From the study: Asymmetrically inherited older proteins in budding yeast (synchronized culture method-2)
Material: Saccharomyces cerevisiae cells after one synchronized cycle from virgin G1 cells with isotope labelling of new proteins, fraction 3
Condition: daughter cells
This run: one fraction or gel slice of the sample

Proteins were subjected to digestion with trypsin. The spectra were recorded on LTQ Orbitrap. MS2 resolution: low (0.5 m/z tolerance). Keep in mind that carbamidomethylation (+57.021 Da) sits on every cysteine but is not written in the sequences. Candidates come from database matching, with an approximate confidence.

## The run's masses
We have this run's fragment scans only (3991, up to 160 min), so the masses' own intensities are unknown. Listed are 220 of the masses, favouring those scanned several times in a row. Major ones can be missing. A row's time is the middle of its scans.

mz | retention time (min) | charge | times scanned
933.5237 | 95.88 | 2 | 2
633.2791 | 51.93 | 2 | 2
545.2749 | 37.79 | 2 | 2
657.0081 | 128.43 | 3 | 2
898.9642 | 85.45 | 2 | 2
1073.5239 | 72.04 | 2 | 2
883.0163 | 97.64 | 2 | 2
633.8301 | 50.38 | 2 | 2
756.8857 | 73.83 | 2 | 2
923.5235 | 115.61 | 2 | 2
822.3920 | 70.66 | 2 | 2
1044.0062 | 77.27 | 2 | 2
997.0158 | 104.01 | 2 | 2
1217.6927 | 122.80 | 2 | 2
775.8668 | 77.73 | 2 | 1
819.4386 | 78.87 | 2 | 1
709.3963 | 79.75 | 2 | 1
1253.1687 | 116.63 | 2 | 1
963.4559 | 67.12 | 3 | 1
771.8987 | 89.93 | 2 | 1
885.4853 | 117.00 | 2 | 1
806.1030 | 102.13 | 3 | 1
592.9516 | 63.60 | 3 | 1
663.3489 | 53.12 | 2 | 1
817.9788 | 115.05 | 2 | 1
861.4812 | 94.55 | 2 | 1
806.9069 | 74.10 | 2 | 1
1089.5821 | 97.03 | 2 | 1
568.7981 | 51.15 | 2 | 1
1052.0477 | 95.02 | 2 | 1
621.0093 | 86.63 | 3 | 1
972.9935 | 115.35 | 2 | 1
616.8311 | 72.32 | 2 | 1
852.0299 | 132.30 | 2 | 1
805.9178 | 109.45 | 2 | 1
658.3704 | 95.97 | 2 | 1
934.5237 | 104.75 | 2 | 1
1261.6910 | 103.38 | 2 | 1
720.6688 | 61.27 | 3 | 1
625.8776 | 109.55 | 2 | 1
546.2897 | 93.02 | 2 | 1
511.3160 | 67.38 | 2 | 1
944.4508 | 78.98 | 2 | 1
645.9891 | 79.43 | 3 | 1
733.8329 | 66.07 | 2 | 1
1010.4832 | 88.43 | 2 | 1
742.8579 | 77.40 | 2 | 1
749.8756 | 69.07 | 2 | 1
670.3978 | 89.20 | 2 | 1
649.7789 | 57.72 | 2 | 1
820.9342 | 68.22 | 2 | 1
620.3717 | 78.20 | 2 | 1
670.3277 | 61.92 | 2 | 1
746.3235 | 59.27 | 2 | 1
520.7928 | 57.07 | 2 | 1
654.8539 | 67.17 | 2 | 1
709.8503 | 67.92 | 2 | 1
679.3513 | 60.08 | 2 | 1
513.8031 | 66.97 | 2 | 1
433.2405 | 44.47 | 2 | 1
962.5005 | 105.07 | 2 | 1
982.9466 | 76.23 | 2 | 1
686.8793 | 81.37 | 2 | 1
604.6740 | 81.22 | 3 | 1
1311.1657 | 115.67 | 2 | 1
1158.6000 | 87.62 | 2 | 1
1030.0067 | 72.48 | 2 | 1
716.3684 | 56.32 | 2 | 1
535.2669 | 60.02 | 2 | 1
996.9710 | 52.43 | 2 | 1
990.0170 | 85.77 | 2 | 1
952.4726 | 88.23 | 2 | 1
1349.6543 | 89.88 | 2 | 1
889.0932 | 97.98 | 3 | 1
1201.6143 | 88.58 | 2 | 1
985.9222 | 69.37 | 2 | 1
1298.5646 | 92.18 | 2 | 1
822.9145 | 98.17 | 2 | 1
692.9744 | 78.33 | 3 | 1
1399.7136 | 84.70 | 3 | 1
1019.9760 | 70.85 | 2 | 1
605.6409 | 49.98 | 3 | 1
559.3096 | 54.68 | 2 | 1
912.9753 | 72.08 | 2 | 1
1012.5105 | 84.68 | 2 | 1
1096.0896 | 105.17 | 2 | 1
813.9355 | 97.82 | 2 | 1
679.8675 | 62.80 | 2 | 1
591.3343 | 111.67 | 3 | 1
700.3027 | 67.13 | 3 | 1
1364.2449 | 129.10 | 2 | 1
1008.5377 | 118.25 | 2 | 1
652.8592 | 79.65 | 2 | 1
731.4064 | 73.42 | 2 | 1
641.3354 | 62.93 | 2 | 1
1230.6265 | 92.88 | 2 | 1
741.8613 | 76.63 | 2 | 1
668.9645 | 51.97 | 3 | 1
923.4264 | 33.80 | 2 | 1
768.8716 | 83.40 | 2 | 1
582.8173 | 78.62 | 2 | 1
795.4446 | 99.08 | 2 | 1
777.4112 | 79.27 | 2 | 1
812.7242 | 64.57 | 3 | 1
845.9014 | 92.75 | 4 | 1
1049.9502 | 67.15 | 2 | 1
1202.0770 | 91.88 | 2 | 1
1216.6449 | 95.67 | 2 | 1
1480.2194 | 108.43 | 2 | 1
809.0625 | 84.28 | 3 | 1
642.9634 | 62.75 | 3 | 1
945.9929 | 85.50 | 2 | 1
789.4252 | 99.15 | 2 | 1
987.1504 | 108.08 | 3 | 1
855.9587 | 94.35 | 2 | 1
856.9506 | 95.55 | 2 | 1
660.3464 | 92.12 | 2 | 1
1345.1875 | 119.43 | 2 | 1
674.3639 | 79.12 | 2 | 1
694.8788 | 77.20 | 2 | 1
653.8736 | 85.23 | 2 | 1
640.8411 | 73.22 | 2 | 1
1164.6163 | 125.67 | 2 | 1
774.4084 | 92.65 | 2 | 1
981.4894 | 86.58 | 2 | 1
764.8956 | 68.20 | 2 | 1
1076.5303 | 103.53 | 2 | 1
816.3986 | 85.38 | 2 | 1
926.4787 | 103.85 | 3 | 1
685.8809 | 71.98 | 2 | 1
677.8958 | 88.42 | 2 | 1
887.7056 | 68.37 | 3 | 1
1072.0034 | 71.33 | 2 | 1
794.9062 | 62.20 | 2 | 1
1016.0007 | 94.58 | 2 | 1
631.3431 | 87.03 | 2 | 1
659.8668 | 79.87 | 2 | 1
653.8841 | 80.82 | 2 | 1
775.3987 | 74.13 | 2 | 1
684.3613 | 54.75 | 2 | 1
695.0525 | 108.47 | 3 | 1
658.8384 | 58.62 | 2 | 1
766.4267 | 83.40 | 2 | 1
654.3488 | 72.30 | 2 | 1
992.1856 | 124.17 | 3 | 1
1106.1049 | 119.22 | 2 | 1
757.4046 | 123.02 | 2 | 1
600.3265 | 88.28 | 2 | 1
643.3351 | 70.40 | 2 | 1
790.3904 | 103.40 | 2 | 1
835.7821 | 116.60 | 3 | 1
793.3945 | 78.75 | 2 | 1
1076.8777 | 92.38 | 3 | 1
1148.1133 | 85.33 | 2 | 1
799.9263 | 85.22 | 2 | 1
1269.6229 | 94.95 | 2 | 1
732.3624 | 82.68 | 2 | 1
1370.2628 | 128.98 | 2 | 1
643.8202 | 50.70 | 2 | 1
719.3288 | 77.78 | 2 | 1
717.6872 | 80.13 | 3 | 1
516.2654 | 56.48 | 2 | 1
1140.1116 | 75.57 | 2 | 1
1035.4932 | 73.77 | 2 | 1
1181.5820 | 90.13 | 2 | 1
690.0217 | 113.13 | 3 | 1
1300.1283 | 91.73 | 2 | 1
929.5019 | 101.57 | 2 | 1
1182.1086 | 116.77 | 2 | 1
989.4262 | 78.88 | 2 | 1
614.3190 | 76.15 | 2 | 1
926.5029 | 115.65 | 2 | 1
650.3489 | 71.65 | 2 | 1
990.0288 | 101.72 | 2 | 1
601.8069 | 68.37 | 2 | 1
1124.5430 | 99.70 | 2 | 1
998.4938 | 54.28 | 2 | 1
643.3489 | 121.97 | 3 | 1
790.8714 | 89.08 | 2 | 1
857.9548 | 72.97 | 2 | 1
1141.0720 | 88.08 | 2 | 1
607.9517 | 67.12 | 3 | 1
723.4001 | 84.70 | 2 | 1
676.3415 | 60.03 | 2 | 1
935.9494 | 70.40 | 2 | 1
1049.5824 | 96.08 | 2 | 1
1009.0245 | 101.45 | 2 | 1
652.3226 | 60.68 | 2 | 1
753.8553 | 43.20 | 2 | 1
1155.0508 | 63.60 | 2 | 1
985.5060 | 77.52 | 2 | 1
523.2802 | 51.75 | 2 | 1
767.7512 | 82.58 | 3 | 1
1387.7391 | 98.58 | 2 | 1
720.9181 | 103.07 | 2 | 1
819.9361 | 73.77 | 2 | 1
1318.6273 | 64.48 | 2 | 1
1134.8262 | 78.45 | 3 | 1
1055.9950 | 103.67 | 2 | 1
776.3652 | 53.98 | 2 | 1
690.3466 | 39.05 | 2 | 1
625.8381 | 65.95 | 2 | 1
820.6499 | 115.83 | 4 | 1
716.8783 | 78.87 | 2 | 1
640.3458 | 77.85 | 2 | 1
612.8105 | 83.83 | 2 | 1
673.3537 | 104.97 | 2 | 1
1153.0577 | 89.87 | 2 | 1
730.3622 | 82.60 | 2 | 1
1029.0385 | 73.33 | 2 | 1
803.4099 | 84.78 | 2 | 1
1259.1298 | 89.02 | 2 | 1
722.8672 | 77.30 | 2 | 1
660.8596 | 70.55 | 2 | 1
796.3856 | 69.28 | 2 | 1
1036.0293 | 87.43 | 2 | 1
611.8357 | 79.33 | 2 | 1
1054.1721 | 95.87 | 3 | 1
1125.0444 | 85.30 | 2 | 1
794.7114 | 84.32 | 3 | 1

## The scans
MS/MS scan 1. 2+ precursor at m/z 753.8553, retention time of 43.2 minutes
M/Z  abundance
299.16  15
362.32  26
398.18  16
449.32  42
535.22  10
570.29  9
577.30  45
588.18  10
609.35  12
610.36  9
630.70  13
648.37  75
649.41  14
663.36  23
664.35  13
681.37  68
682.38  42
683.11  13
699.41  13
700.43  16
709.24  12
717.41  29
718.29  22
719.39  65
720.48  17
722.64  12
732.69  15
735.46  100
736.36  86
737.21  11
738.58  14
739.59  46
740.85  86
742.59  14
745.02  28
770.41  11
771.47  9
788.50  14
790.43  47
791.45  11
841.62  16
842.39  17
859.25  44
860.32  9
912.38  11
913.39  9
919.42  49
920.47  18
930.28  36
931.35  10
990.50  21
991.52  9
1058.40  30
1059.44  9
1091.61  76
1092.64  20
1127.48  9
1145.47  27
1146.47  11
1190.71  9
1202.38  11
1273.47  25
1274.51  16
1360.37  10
Marked peaks: 362.32 -> y4; 449.32 -> y5; 577.30 -> y6; 648.37 -> y7; 719.39 -> y8; 790.43 -> y9; 919.42 -> y10; 990.50 -> y11; 1091.61 -> y12; 1190.71 -> y13; 588.18 -> b6; 717.41 -> b7; 788.50 -> b8; 859.25 -> b9; 930.28 -> b10; 1058.40 -> b11; 1145.47 -> b12; 1202.38 -> b13; 1273.47 -> b14; 299.16 -> b3-H2O; 398.18 -> b4-H2O; 570.29 -> b6-H2O; 699.41 -> b7-H2O; 700.43 -> b7-NH3; 770.41 -> b8-H2O; 842.39 -> b9-NH3; 912.38 -> b10-H2O; 1127.48 -> b12-H2O; 745.02 -> p-H2O^2; 649.41 -> y7+i; 720.48 -> y8+i; 791.45 -> y9+i; 860.32 -> b9+i; 920.47 -> y10+i; 931.35 -> b10+i; 991.52 -> y11+i; 1059.44 -> b11+i; 1092.64 -> y12+i; 1146.47 -> b12+i; 1274.51 -> b14+i
Best hit: NDSVTAEAAAQSGASK (0.99)

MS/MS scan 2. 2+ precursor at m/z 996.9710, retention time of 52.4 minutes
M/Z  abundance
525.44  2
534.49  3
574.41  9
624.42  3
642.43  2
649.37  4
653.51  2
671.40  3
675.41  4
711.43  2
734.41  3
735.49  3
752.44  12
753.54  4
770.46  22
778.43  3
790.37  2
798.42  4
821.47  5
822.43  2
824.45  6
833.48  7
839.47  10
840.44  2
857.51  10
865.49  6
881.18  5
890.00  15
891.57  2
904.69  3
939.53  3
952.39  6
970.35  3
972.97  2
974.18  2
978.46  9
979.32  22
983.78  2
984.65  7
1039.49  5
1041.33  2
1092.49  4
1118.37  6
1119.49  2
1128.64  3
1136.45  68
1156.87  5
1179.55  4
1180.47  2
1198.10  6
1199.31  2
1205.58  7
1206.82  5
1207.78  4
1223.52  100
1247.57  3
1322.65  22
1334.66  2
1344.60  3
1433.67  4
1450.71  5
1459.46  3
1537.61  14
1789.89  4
Marked peaks: 649.37 -> y6; 778.43 -> y7; 865.49 -> y8; 952.39 -> y9; 1039.49 -> y10; 1136.45 -> y11; 1223.52 -> y12; 1322.65 -> y13; 1450.71 -> y14; 1537.61 -> y15; 833.48 -> y16^2; 890.00 -> y17^2; 671.40 -> b6; 770.46 -> b7; 857.51 -> b8; 1128.64 -> b11; 1344.60 -> b13; 1789.89 -> b17; 1205.58 -> y12-H2O; 1433.67 -> y14-NH3; 752.44 -> b7-H2O; 839.47 -> b8-H2O
Best hit: TIIQSQVSPSSSEDSNEGK (0.99)

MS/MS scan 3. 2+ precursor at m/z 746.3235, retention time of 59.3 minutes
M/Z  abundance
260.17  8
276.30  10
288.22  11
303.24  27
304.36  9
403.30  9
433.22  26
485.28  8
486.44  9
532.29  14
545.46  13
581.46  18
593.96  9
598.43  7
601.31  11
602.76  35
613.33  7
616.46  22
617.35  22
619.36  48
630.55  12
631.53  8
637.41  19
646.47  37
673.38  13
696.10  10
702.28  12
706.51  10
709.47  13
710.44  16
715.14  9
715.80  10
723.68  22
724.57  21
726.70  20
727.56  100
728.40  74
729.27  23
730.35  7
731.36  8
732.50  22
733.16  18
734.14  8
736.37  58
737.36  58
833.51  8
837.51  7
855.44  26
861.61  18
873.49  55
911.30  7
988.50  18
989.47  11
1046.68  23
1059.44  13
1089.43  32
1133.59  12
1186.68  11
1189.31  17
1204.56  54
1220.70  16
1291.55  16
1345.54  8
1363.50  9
Marked peaks: 303.24 -> y2; 581.46 -> y4; 873.49 -> y6; 988.50 -> y7; 1089.43 -> y8; 545.46 -> y8^2; 1204.56 -> y9; 602.76 -> y9^2; 696.10 -> y10^2; 288.22 -> b2; 403.30 -> b3; 619.36 -> b5; 911.30 -> b7; 1345.54 -> b10; 673.38 -> b10^2; 855.44 -> y6-H2O; 601.31 -> b5-H2O; 731.36 -> b6-NH3; 260.17 -> a2; 989.47 -> y7+i
Best hit: TWDTDEYYDRK (0.99)

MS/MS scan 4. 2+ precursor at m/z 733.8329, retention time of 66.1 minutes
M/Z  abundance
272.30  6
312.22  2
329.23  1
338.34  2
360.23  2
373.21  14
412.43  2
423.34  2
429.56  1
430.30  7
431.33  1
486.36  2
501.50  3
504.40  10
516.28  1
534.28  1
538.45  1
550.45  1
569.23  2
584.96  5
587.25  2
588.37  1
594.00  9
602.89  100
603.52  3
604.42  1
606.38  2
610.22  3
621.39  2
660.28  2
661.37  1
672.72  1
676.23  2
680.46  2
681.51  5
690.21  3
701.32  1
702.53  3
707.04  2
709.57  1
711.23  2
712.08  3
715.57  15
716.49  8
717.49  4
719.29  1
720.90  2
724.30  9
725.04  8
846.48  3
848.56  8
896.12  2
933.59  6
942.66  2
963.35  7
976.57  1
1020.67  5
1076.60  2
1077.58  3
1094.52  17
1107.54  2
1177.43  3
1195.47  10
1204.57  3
Marked peaks: 272.30 -> y2; 373.21 -> y3; 504.40 -> y4; 933.59 -> y8; 1020.67 -> y9; 1107.54 -> y10; 1204.57 -> y11; 602.89 -> y11^2; 621.39 -> b6; 963.35 -> b9; 1094.52 -> b10; 1195.47 -> b11; 594.00 -> y11-H2O^2; 1076.60 -> b10-H2O; 1077.58 -> b10-NH3; 1177.43 -> b11-H2O; 725.04 -> p-H2O^2
Best hit: FDPSSSENVMTPR (0.99)

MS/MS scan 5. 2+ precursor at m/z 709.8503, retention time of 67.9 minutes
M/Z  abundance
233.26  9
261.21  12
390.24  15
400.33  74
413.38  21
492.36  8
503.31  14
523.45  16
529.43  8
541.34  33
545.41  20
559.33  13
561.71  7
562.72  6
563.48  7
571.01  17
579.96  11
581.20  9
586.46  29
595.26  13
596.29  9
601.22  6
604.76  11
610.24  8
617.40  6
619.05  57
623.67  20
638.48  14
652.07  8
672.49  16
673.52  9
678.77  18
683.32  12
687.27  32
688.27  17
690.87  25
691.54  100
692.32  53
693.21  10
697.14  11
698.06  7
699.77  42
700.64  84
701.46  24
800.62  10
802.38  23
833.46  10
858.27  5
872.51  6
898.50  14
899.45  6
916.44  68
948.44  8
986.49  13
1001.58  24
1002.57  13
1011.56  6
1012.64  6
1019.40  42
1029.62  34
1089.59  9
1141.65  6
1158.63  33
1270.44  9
Marked peaks: 400.33 -> y3; 529.43 -> y4; 586.46 -> y5; 802.38 -> y7; 916.44 -> y8; 1029.62 -> y9; 1158.63 -> y10; 579.96 -> y10^2; 261.21 -> b2; 390.24 -> b3; 503.31 -> b4; 617.40 -> b5; 833.46 -> b7; 1019.40 -> b9; 683.32 -> y6-H2O; 898.50 -> y8-H2O; 1011.56 -> y9-H2O; 1141.65 -> y10-NH3; 872.51 -> b8-H2O; 1001.58 -> b9-H2O; 233.26 -> a2; 700.64 -> p-H2O^2
Best hit: FIEINTDGEPQR (0.99)

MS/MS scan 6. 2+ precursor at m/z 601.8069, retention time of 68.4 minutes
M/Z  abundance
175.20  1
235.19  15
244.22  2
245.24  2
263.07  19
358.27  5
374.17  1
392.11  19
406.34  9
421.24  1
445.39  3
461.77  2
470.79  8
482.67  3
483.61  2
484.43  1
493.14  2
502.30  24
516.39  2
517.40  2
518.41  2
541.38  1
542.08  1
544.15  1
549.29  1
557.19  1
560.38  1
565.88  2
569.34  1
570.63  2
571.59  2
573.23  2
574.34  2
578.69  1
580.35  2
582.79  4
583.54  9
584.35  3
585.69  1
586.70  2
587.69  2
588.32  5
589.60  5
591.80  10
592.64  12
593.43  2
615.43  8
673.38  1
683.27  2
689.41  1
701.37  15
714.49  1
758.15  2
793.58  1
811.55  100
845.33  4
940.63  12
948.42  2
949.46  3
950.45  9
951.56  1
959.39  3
Marked peaks: 358.27 -> y3; 445.39 -> y4; 502.30 -> y5; 615.43 -> y6; 811.55 -> y8; 406.34 -> y8^2; 940.63 -> y9; 470.79 -> y9^2; 263.07 -> b2; 392.11 -> b3; 588.32 -> b5; 701.37 -> b6; 845.33 -> b8; 959.39 -> b9; 235.19 -> a2; 592.64 -> p-H2O^2
Best hit: DFEPVIGSNPK (0.99)

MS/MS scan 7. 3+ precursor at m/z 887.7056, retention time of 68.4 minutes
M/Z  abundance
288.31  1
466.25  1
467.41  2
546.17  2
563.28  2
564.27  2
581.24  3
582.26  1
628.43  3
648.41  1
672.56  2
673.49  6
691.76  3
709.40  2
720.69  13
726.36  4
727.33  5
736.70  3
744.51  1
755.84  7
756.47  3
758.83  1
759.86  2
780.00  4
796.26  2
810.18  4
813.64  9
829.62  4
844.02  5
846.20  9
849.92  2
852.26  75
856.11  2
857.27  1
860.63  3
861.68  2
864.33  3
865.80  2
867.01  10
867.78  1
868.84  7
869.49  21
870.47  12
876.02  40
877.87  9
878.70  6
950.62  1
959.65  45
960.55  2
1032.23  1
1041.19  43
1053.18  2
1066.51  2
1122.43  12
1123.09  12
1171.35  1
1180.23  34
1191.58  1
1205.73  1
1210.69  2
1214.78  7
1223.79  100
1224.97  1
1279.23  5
Marked peaks: 628.43 -> y5; 691.76 -> y11^2; 720.69 -> y12^2; 755.84 -> y13^2; 813.64 -> y14^2; 877.87 -> y15^2; 959.65 -> y16^2; 1041.19 -> y17^2; 1122.43 -> y18^2; 1180.23 -> y19^2; 1223.79 -> y20^2; 849.92 -> y21^3; 581.24 -> b5; 868.84 -> y15-H2O^2; 563.28 -> b5-H2O; 726.36 -> b6-H2O; 582.26 -> b5+i
Best hit: NTSDYYYEDAGSNQYYVTQHDK (0.99)

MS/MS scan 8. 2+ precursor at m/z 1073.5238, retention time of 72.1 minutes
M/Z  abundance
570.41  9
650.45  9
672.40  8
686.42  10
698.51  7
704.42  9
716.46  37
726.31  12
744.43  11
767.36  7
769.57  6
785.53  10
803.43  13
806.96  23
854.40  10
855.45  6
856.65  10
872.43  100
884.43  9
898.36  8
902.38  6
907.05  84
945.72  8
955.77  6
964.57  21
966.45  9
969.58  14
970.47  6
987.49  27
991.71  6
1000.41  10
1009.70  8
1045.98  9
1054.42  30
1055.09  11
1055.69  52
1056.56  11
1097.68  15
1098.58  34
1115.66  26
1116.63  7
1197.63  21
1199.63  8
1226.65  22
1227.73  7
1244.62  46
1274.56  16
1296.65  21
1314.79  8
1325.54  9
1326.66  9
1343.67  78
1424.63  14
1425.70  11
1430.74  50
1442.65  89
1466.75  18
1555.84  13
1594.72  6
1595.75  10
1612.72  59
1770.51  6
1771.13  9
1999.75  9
Marked peaks: 716.46 -> y7; 872.43 -> y8; 987.49 -> y9; 1115.66 -> y10; 1244.62 -> y11; 1343.67 -> y12; 672.40 -> y12^2; 1442.65 -> y13; 1555.84 -> y14; 1612.72 -> y15; 806.96 -> y15^2; 856.65 -> y16^2; 907.05 -> y17^2; 964.57 -> y18^2; 704.42 -> b7; 803.43 -> b8; 902.38 -> b9; 1274.56 -> b12; 1430.74 -> b13; 854.40 -> y8-H2O; 1226.65 -> y11-H2O; 1325.54 -> y12-H2O; 1424.63 -> y13-H2O; 769.57 -> y14-H2O^2; 1594.72 -> y15-H2O; 1595.75 -> y15-NH3; 686.42 -> b7-H2O; 785.53 -> b8-H2O; 884.43 -> b9-H2O; 1000.41 -> b19^2 or y19^2; 1116.63 -> y10+i; 1227.73 -> y11-H2O+i
Best hit: FADTVGIVVEQDRPGGENDK (0.99)

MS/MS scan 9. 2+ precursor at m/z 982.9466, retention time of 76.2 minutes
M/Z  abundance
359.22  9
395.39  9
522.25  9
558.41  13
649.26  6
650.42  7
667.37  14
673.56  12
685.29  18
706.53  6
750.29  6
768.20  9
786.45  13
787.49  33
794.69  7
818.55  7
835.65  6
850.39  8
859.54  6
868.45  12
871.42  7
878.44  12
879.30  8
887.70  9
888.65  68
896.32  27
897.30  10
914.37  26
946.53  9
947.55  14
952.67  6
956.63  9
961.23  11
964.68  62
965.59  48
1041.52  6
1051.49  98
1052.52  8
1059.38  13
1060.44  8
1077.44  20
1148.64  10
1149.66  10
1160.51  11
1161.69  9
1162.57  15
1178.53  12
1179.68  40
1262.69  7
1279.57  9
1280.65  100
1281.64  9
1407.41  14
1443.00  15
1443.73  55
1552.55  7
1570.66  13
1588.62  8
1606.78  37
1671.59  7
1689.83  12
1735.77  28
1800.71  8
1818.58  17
Marked peaks: 395.39 -> y3; 558.41 -> y4; 673.56 -> y5; 787.49 -> y6; 888.65 -> y7; 1051.49 -> y8; 1179.68 -> y9; 1280.65 -> y10; 1443.73 -> y11; 1606.78 -> y12; 1735.77 -> y13; 868.45 -> y13^2; 359.22 -> b3; 522.25 -> b4; 685.29 -> b5; 786.45 -> b6; 914.37 -> b7; 1077.44 -> b8; 1178.53 -> b9; 1407.41 -> b11; 1570.66 -> b12; 871.42 -> y7-NH3; 1162.57 -> y9-NH3; 1262.69 -> y10-H2O; 859.54 -> y13-H2O^2; 667.37 -> b5-H2O; 768.20 -> b6-H2O; 896.32 -> b7-H2O; 1059.38 -> b8-H2O; 1160.51 -> b9-H2O; 1552.55 -> b12-H2O; 897.30 -> b7-H2O+i; 1052.52 -> y8+i; 1161.69 -> b9-H2O+i; 1281.64 -> y10+i
Best hit: TQEYYTQYTNDYLEK(+6) (0.99)

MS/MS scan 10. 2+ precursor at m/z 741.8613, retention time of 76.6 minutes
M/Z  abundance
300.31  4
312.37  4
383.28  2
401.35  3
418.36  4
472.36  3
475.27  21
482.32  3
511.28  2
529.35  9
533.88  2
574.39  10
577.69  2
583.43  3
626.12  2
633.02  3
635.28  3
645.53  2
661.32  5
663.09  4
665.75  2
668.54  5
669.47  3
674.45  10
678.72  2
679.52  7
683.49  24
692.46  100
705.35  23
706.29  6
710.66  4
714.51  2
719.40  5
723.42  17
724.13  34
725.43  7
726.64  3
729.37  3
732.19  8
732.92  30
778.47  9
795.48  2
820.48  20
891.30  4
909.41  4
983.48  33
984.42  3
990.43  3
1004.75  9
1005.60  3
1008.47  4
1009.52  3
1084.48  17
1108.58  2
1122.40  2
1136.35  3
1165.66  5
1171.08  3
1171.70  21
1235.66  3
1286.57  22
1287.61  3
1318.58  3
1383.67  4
Marked peaks: 418.36 -> y4; 475.27 -> y5; 574.39 -> y6; 705.35 -> y7; 820.48 -> y8; 983.48 -> y9; 1084.48 -> y10; 1171.70 -> y11; 1286.57 -> y12; 1383.67 -> y13; 692.46 -> y13^2; 778.47 -> b7; 909.41 -> b8; 1008.47 -> b9; 1122.40 -> b11; 1235.66 -> b12; 683.49 -> y13-H2O^2; 482.32 -> b5-H2O; 891.30 -> b8-H2O; 990.43 -> b9-H2O; 1318.58 -> b13-H2O; 635.28 -> a6; 732.92 -> p-H2O^2; 706.29 -> y7+i; 984.42 -> y9+i; 1287.61 -> y12+i
Best hit: VPDSTYDMVGGLTK (0.99)

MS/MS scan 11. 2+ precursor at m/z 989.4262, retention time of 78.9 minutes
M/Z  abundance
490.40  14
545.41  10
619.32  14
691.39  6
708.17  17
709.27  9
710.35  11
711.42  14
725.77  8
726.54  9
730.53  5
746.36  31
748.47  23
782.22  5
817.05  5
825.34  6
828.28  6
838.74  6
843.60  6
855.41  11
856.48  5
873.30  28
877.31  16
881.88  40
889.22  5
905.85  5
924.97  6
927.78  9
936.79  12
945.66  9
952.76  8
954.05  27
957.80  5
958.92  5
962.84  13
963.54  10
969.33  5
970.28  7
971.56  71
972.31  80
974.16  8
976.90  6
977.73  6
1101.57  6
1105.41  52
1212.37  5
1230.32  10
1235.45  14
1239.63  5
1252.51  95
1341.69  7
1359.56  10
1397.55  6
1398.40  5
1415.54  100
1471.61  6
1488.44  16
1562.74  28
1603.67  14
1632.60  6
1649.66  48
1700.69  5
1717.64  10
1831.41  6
Marked peaks: 490.40 -> y4; 619.32 -> y5; 748.47 -> y6; 877.31 -> y7; 1105.41 -> y9; 1252.51 -> y10; 1415.54 -> y11; 1562.74 -> y12; 1649.66 -> y13; 825.34 -> y13^2; 881.88 -> y14^2; 726.54 -> b6; 873.30 -> b7; 1101.57 -> b9; 1230.32 -> b10; 1359.56 -> b11; 1488.44 -> b12; 1603.67 -> b13; 1717.64 -> b14; 1235.45 -> y10-NH3; 1397.55 -> y11-H2O; 1632.60 -> y13-NH3; 545.41 -> b5-H2O; 855.41 -> b7-H2O; 969.33 -> b8-H2O; 970.28 -> b8-NH3; 1212.37 -> b10-H2O; 1341.69 -> b11-H2O; 1471.61 -> b12-NH3; 1700.69 -> b14-NH3; 708.17 -> b6-H2O or y11^2; 1398.40 -> y11-H2O+i
Best hit: SQISFYFNNEEEDNNK (0.99)

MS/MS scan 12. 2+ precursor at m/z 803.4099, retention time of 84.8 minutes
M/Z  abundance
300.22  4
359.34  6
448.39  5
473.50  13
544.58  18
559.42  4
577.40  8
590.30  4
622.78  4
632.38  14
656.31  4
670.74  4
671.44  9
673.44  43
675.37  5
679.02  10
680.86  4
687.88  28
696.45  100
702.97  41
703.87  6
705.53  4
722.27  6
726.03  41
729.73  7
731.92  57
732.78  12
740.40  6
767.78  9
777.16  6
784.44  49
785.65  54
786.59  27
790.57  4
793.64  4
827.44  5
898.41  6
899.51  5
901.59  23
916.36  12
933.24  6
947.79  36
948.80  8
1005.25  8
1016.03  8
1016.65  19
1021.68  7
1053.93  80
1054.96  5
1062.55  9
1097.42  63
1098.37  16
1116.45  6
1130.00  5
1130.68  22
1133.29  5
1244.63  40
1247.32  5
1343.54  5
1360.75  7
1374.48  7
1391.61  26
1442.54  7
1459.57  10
Marked peaks: 359.34 -> y3; 473.50 -> y4; 544.58 -> y5; 673.44 -> y6; 901.59 -> y8; 1016.65 -> y9; 1130.68 -> y10; 1244.63 -> y11; 1391.61 -> y12; 696.45 -> y12^2; 590.30 -> b5; 705.53 -> b6; 1062.55 -> b9; 1360.75 -> b12; 1459.57 -> b13; 656.31 -> y6-NH3; 916.36 -> b8-NH3; 1116.45 -> b10-NH3; 448.39 -> a4
Best hit: TLFNNDDIEANLVK (0.99)

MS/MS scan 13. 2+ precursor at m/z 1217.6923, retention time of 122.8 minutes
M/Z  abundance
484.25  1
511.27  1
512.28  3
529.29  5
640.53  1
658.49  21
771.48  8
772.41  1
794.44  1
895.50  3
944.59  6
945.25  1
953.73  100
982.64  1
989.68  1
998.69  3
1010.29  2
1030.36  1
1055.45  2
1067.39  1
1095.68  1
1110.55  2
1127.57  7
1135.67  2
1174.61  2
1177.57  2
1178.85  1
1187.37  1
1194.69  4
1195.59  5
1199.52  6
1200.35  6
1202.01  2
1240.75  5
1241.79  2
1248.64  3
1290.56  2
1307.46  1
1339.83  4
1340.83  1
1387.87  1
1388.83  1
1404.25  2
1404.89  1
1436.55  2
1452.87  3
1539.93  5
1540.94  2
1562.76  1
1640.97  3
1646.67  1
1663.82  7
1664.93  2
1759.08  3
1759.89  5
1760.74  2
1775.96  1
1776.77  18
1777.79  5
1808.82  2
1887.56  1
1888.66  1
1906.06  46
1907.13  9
Marked peaks: 658.49 -> y6; 771.48 -> y7; 998.69 -> y9; 1127.57 -> y10; 1240.75 -> y11; 1339.83 -> y12; 1452.87 -> y13; 1539.93 -> y14; 1640.97 -> y15; 1906.06 -> y18; 953.73 -> y18^2; 1010.29 -> y19^2; 529.29 -> b5; 895.50 -> b9; 1194.69 -> b12; 1436.55 -> b14; 1663.82 -> b16; 1776.77 -> b17; 944.59 -> y18-H2O^2; 512.28 -> b5-NH3; 1759.08 -> b17-H2O; 1759.89 -> b17-NH3; 772.41 -> y7+i; 1241.79 -> y11+i; 1340.83 -> y12+i; 1540.94 -> y14+i; 1664.93 -> b16+i; 1760.74 -> b17-NH3+i; 1777.79 -> b17+i; 1907.13 -> y18+i
Best hit: VDSNIPPATSLVIENILPSLLTK (0.99)

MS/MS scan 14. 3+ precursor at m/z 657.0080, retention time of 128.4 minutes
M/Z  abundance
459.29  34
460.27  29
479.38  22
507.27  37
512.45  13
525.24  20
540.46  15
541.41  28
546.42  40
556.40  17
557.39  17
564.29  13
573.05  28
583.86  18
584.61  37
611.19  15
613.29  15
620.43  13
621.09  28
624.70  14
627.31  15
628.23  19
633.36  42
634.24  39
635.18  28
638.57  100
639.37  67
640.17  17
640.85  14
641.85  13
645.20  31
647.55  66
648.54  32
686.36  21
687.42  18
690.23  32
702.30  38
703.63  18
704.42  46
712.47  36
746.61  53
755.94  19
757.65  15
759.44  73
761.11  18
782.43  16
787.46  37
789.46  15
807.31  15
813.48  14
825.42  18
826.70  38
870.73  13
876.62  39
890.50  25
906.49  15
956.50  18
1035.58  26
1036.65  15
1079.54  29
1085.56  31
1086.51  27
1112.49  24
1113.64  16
Marked peaks: 459.29 -> y5; 546.42 -> y6; 645.20 -> y7; 702.30 -> y8; 759.44 -> y9; 890.50 -> y10; 633.36 -> y13^2; 690.23 -> y14^2; 746.61 -> y15^2; 704.42 -> b6; 1079.54 -> b9; 540.46 -> b9^2; 712.47 -> b13^2; 755.94 -> b14^2; 876.62 -> b17^2; 686.36 -> b6-H2O
Best hit: ESNFLIDFLMGGVSAAVAK (0.99)

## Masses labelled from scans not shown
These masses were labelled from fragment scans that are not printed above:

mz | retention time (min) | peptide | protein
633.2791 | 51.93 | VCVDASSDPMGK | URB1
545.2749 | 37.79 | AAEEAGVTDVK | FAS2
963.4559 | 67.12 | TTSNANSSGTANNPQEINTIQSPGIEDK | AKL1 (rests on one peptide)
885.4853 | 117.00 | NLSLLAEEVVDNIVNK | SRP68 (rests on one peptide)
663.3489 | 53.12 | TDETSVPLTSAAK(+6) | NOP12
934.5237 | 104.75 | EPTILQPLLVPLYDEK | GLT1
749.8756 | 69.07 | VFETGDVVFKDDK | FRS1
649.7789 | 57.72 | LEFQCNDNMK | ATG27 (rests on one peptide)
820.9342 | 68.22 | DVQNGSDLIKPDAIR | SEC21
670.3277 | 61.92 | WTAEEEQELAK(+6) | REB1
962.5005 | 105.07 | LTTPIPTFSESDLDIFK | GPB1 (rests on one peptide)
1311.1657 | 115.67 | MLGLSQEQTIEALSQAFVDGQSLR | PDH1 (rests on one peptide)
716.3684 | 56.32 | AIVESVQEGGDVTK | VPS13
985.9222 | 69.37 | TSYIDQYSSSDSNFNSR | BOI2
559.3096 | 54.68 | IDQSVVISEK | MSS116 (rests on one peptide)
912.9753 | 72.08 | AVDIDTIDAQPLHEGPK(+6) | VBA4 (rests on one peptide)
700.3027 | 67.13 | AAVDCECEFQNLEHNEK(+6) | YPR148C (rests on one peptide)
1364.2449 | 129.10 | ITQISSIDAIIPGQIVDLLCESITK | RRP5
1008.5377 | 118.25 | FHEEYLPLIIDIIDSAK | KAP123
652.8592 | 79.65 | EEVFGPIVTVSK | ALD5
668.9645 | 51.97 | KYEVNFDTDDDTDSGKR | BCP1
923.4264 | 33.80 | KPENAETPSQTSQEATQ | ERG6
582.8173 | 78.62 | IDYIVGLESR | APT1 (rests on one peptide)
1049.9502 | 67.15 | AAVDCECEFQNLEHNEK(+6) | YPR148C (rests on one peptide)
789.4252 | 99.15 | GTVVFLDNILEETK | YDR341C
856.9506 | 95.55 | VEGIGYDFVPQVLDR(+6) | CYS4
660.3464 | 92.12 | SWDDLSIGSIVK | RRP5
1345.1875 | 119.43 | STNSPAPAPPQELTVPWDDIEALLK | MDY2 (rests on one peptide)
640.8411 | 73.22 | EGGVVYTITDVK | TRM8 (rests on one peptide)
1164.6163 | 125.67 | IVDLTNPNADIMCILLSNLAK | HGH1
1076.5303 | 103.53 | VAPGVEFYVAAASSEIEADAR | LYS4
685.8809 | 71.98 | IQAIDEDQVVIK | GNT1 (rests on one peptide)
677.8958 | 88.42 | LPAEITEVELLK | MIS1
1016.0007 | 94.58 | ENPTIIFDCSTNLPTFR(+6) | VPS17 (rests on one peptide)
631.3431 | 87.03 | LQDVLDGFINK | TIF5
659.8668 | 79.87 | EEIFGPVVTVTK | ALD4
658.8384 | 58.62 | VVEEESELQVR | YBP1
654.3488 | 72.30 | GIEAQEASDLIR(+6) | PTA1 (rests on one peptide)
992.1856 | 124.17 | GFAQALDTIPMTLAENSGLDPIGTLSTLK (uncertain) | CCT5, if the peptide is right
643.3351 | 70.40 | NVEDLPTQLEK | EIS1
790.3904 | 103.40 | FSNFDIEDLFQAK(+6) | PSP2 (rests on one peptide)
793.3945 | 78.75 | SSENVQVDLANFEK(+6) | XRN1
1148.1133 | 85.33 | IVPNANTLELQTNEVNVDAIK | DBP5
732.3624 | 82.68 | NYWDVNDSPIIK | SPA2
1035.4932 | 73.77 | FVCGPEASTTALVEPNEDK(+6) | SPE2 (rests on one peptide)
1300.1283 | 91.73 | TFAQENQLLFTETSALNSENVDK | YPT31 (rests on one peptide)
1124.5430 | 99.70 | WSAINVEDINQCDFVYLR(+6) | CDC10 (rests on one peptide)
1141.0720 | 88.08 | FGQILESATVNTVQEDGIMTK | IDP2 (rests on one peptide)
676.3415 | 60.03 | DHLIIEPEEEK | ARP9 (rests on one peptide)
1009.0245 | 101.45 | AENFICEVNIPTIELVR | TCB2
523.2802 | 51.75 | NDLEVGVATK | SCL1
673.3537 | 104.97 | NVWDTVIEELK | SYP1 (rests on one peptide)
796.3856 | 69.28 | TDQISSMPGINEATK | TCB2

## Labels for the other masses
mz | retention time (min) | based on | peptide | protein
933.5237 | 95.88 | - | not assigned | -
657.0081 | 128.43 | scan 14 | ESNFLIDFLMGGVSAAVAK | PET9
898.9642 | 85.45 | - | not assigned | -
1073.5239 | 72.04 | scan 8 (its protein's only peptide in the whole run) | FADTVGIVVEQDRPGGENDK | BNA1 (rests on one peptide)
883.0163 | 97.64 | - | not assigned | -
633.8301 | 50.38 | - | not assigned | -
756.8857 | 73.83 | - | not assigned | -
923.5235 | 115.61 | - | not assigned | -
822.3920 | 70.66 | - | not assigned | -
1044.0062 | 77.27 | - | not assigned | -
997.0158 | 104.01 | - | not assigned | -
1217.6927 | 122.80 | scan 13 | VDSNIPPATSLVIENILPSLLTK | URB1
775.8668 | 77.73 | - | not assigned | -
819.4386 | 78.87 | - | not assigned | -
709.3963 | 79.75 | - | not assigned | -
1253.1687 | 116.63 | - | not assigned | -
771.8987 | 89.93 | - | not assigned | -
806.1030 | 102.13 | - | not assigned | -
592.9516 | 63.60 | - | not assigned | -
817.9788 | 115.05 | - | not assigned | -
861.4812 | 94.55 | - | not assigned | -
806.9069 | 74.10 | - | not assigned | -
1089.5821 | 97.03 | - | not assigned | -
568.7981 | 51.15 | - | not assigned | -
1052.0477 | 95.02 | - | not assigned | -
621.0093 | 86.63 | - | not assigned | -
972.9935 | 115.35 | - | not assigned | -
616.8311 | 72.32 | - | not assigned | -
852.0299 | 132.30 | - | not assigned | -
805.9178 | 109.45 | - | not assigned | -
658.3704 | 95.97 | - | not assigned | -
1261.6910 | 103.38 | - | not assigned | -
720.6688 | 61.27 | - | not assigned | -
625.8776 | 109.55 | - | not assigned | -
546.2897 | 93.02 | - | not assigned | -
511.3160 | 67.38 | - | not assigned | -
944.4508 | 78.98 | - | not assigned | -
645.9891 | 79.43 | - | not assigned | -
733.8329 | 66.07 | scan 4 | FDPSSSENVMTPR | UBP6
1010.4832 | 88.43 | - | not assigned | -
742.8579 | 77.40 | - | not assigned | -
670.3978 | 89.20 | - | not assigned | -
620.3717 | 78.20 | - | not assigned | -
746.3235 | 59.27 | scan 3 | TWDTDEYYDRK | TY1B-DR6 (or a close relative)
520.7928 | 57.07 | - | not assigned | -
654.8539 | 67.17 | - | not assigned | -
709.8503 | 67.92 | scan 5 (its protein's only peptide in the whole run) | FIEINTDGEPQR | CCR4 (rests on one peptide)
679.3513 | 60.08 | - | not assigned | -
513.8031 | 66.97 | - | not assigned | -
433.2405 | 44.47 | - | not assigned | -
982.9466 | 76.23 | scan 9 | TQEYYTQYTNDYLEK(+6) | CDC53
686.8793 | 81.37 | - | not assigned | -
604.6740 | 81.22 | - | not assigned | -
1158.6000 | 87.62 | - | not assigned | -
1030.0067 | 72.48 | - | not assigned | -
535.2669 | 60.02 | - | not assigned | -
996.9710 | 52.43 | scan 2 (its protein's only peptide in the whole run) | TIIQSQVSPSSSEDSNEGK | ANT1 (rests on one peptide)
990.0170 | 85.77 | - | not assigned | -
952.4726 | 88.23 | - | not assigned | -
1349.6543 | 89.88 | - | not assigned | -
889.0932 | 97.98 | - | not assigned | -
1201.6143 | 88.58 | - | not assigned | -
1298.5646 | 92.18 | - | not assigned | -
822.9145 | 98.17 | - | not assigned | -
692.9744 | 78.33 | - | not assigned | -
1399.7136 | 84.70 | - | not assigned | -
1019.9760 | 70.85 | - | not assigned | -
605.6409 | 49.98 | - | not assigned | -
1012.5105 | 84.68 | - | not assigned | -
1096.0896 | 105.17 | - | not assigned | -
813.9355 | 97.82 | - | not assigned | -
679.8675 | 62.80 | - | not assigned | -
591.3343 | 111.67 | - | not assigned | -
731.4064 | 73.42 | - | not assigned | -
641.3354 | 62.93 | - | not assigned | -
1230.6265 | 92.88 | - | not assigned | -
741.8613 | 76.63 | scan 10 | VPDSTYDMVGGLTK | RPT6
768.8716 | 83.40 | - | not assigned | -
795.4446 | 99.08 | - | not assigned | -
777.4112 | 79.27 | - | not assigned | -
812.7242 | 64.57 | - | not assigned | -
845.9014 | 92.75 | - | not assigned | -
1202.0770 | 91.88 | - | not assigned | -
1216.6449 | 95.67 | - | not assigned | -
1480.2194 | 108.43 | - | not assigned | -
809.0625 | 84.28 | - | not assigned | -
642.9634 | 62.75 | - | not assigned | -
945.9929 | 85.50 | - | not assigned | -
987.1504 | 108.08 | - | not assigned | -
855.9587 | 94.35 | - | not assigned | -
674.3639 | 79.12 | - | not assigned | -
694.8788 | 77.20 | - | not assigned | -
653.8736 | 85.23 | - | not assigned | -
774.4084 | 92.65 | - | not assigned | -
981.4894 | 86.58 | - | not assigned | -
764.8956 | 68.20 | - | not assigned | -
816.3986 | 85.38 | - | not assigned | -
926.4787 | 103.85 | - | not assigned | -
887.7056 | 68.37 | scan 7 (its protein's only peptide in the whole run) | NTSDYYYEDAGSNQYYVTQHDK | SWI1 (rests on one peptide)
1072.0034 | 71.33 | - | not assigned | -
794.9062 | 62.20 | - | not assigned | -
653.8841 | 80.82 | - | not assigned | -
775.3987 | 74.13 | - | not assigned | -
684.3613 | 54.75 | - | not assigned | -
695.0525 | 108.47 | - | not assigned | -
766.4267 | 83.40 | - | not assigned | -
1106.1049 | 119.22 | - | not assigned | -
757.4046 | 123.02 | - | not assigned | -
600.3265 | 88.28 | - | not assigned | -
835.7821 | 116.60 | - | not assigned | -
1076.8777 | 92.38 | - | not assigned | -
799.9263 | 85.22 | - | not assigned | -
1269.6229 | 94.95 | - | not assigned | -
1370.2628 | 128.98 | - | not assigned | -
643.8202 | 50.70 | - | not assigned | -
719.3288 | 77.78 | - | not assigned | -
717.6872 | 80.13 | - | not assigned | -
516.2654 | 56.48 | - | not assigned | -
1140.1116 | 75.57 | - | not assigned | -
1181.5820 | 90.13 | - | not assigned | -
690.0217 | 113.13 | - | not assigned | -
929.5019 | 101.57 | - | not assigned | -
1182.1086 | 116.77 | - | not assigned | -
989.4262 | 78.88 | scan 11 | SQISFYFNNEEEDNNK | SPT16
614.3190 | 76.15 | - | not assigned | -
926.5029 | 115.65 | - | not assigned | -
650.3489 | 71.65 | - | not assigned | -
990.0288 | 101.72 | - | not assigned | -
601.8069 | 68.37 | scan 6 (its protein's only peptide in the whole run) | DFEPVIGSNPK | YKL065W-A (rests on one peptide)
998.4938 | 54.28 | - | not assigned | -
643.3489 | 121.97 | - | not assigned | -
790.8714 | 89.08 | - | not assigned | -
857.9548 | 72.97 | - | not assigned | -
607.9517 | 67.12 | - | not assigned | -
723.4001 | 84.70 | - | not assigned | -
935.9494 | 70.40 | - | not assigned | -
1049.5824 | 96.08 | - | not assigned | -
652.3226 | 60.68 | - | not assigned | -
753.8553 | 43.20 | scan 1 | NDSVTAEAAAQSGASK | YET3
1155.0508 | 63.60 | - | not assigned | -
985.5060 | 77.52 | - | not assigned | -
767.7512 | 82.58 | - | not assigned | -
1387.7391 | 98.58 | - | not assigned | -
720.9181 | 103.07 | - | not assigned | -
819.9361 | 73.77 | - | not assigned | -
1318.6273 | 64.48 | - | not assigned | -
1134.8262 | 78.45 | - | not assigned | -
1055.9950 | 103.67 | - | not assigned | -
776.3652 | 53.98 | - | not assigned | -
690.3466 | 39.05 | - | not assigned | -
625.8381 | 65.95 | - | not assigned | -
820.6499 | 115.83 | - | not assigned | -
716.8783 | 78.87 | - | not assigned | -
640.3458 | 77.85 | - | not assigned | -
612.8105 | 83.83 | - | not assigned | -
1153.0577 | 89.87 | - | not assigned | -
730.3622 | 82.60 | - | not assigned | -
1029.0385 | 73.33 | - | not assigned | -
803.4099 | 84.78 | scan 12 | TLFNNDDIEANLVK | CDC3
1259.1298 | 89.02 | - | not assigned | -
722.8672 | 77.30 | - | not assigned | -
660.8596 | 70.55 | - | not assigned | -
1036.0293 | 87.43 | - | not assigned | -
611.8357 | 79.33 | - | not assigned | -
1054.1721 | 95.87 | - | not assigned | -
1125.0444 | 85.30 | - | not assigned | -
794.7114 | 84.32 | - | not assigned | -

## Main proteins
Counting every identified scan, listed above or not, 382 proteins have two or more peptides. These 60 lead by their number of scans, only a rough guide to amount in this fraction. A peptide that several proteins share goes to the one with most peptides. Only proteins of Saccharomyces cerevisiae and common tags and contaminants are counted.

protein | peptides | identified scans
Pyruvate kinase 1 (CDC19, P00549) | 6 | 58
Glyceraldehyde-3-phosphate dehydrogenase 1 (TDH1, P00360) | 3 | 31
Pyruvate decarboxylase isozyme 1 (PDC1, P06169) | 4 | 29
Heat shock protein SSA1 (SSA1, P10591) | 8 | 25
Fructose-bisphosphate aldolase (FBA1, P14540) | 3 | 25
Elongation factor 3A (YEF3, P16521) | 13 | 21
Small ribosomal subunit protein eS19A (RPS19A, P07280) (or a close relative) | 2 | 20
ATP-dependent molecular chaperone HSC82 (HSC82, P15108) | 9 | 17
Fatty acid synthase subunit alpha (FAS2, P19097) | 8 | 17
Fatty acid synthase subunit beta (FAS1, P07149) | 11 | 13
Heat shock protein homolog SSE1 (SSE1, P32589) | 7 | 13
Keratin, type I cytoskeletal 9 (KRT9, P35527, Homo sapiens), a common contaminant | 7 | 12
Enolase 2 (ENO2, P00925) | 8 | 11
Keratin, type I cytoskeletal 10 (KRT10, P13645, Homo sapiens), a common contaminant | 6 | 11
Elongation factor 1-alpha (TEF1, P02994) | 2 | 11
Serine--tRNA ligase, cytoplasmic (SES1, P07284) | 8 | 10
Elongation factor 2 (EFT1, P32324) | 7 | 10
Protein BMH1 (BMH1, P29311) | 4 | 10
Large ribosomal subunit protein uL3 (RPL3, P14126) | 3 | 10
Elongation factor 1-beta (EFB1, P32471) | 2 | 9
Acetyl-CoA carboxylase (ACC1, Q00955) | 8 | 8
eIF-2-alpha kinase activator GCN1 (GCN1, P33892) | 7 | 8
Valine--tRNA ligase, mitochondrial (VAS1, P07806) | 7 | 8
Ribosome-associated molecular chaperone SSB2 (SSB2, P40150) | 6 | 8
ATP synthase subunit beta, mitochondrial (ATP2, P00830) | 6 | 8
Ketol-acid reductoisomerase, mitochondrial (ILV5, P06168) | 4 | 8
Heat shock protein 104 (HSP104, P31539) | 7 | 7
Phosphoribosylformylglycinamidine synthase (ADE6, P38972) | 7 | 7
Tricalbin-3 (TCB3, Q03640) | 6 | 7
Bifunctional purine biosynthesis protein ADE17 (ADE17, P38009) | 6 | 7
Putative proline--tRNA ligase YHR020W (YHR020W, P38708) | 6 | 7
[NU+] prion formation protein 1 (NEW1, Q08972) | 6 | 7
Heat shock protein 60, mitochondrial (HSP60, P19882) | 5 | 7
ATP-dependent 6-phosphofructokinase subunit alpha (PFK1, P16861) | 5 | 7
Hexokinase-1 (HXK1, P04806) | 5 | 7
Hexokinase-2 (HXK2, P04807) | 5 | 7
Triosephosphate isomerase (TPI1, P00942) | 3 | 7
Cell division control protein 48 (CDC48, P25694) | 3 | 7
T-complex protein 1 subunit gamma (CCT3, P39077) | 6 | 6
FACT complex subunit SPT16 (SPT16, P32558) | 6 | 6
Glutamate synthase [NADH] (GLT1, Q12680) | 6 | 6
Isocitrate dehydrogenase [NADP], mitochondrial (IDP1, P21954) | 5 | 6
T-complex protein 1 subunit eta (CCT7, P42943) | 5 | 6
Alanine--tRNA ligase, mitochondrial (ALA1, P40825) | 5 | 6
Ubiquitin-activating enzyme E1 1 (UBA1, P22515) | 5 | 6
Cytochrome b-c1 complex subunit 2, mitochondrial (QCR2, P07257) | 5 | 6
Keratin, type II cytoskeletal 1 (KRT1, P04264, Homo sapiens), a common contaminant | 5 | 6
Plasma membrane ATPase 1 (PMA1, P05030) | 4 | 6
Magnesium-activated aldehyde dehydrogenase, cytosolic (ALD6, P54115) | 4 | 6
Heat shock protein SSA2 (SSA2, P10592) | 4 | 6
Peroxiredoxin AHP1 (AHP1, P38013) | 3 | 6
Actin (ACT1, P60010) | 3 | 6
NADP-specific glutamate dehydrogenase 1 (GDH1, P07262) | 3 | 6
Protein disulfide-isomerase (PDI1, P17967) | 5 | 5
rRNA biogenesis protein RRP5 (RRP5, Q05022) | 5 | 5
Clathrin heavy chain (CHC1, P22137) | 5 | 5
C-1-tetrahydrofolate synthase, cytoplasmic (ADE3, P07245) | 5 | 5
NADPH--cytochrome P450 reductase (NCP1, P16603) | 5 | 5
Homoaconitase, mitochondrial (LYS4, P49367) | 5 | 5
Potassium-activated aldehyde dehydrogenase, mitochondrial (ALD4, P46367) | 5 | 5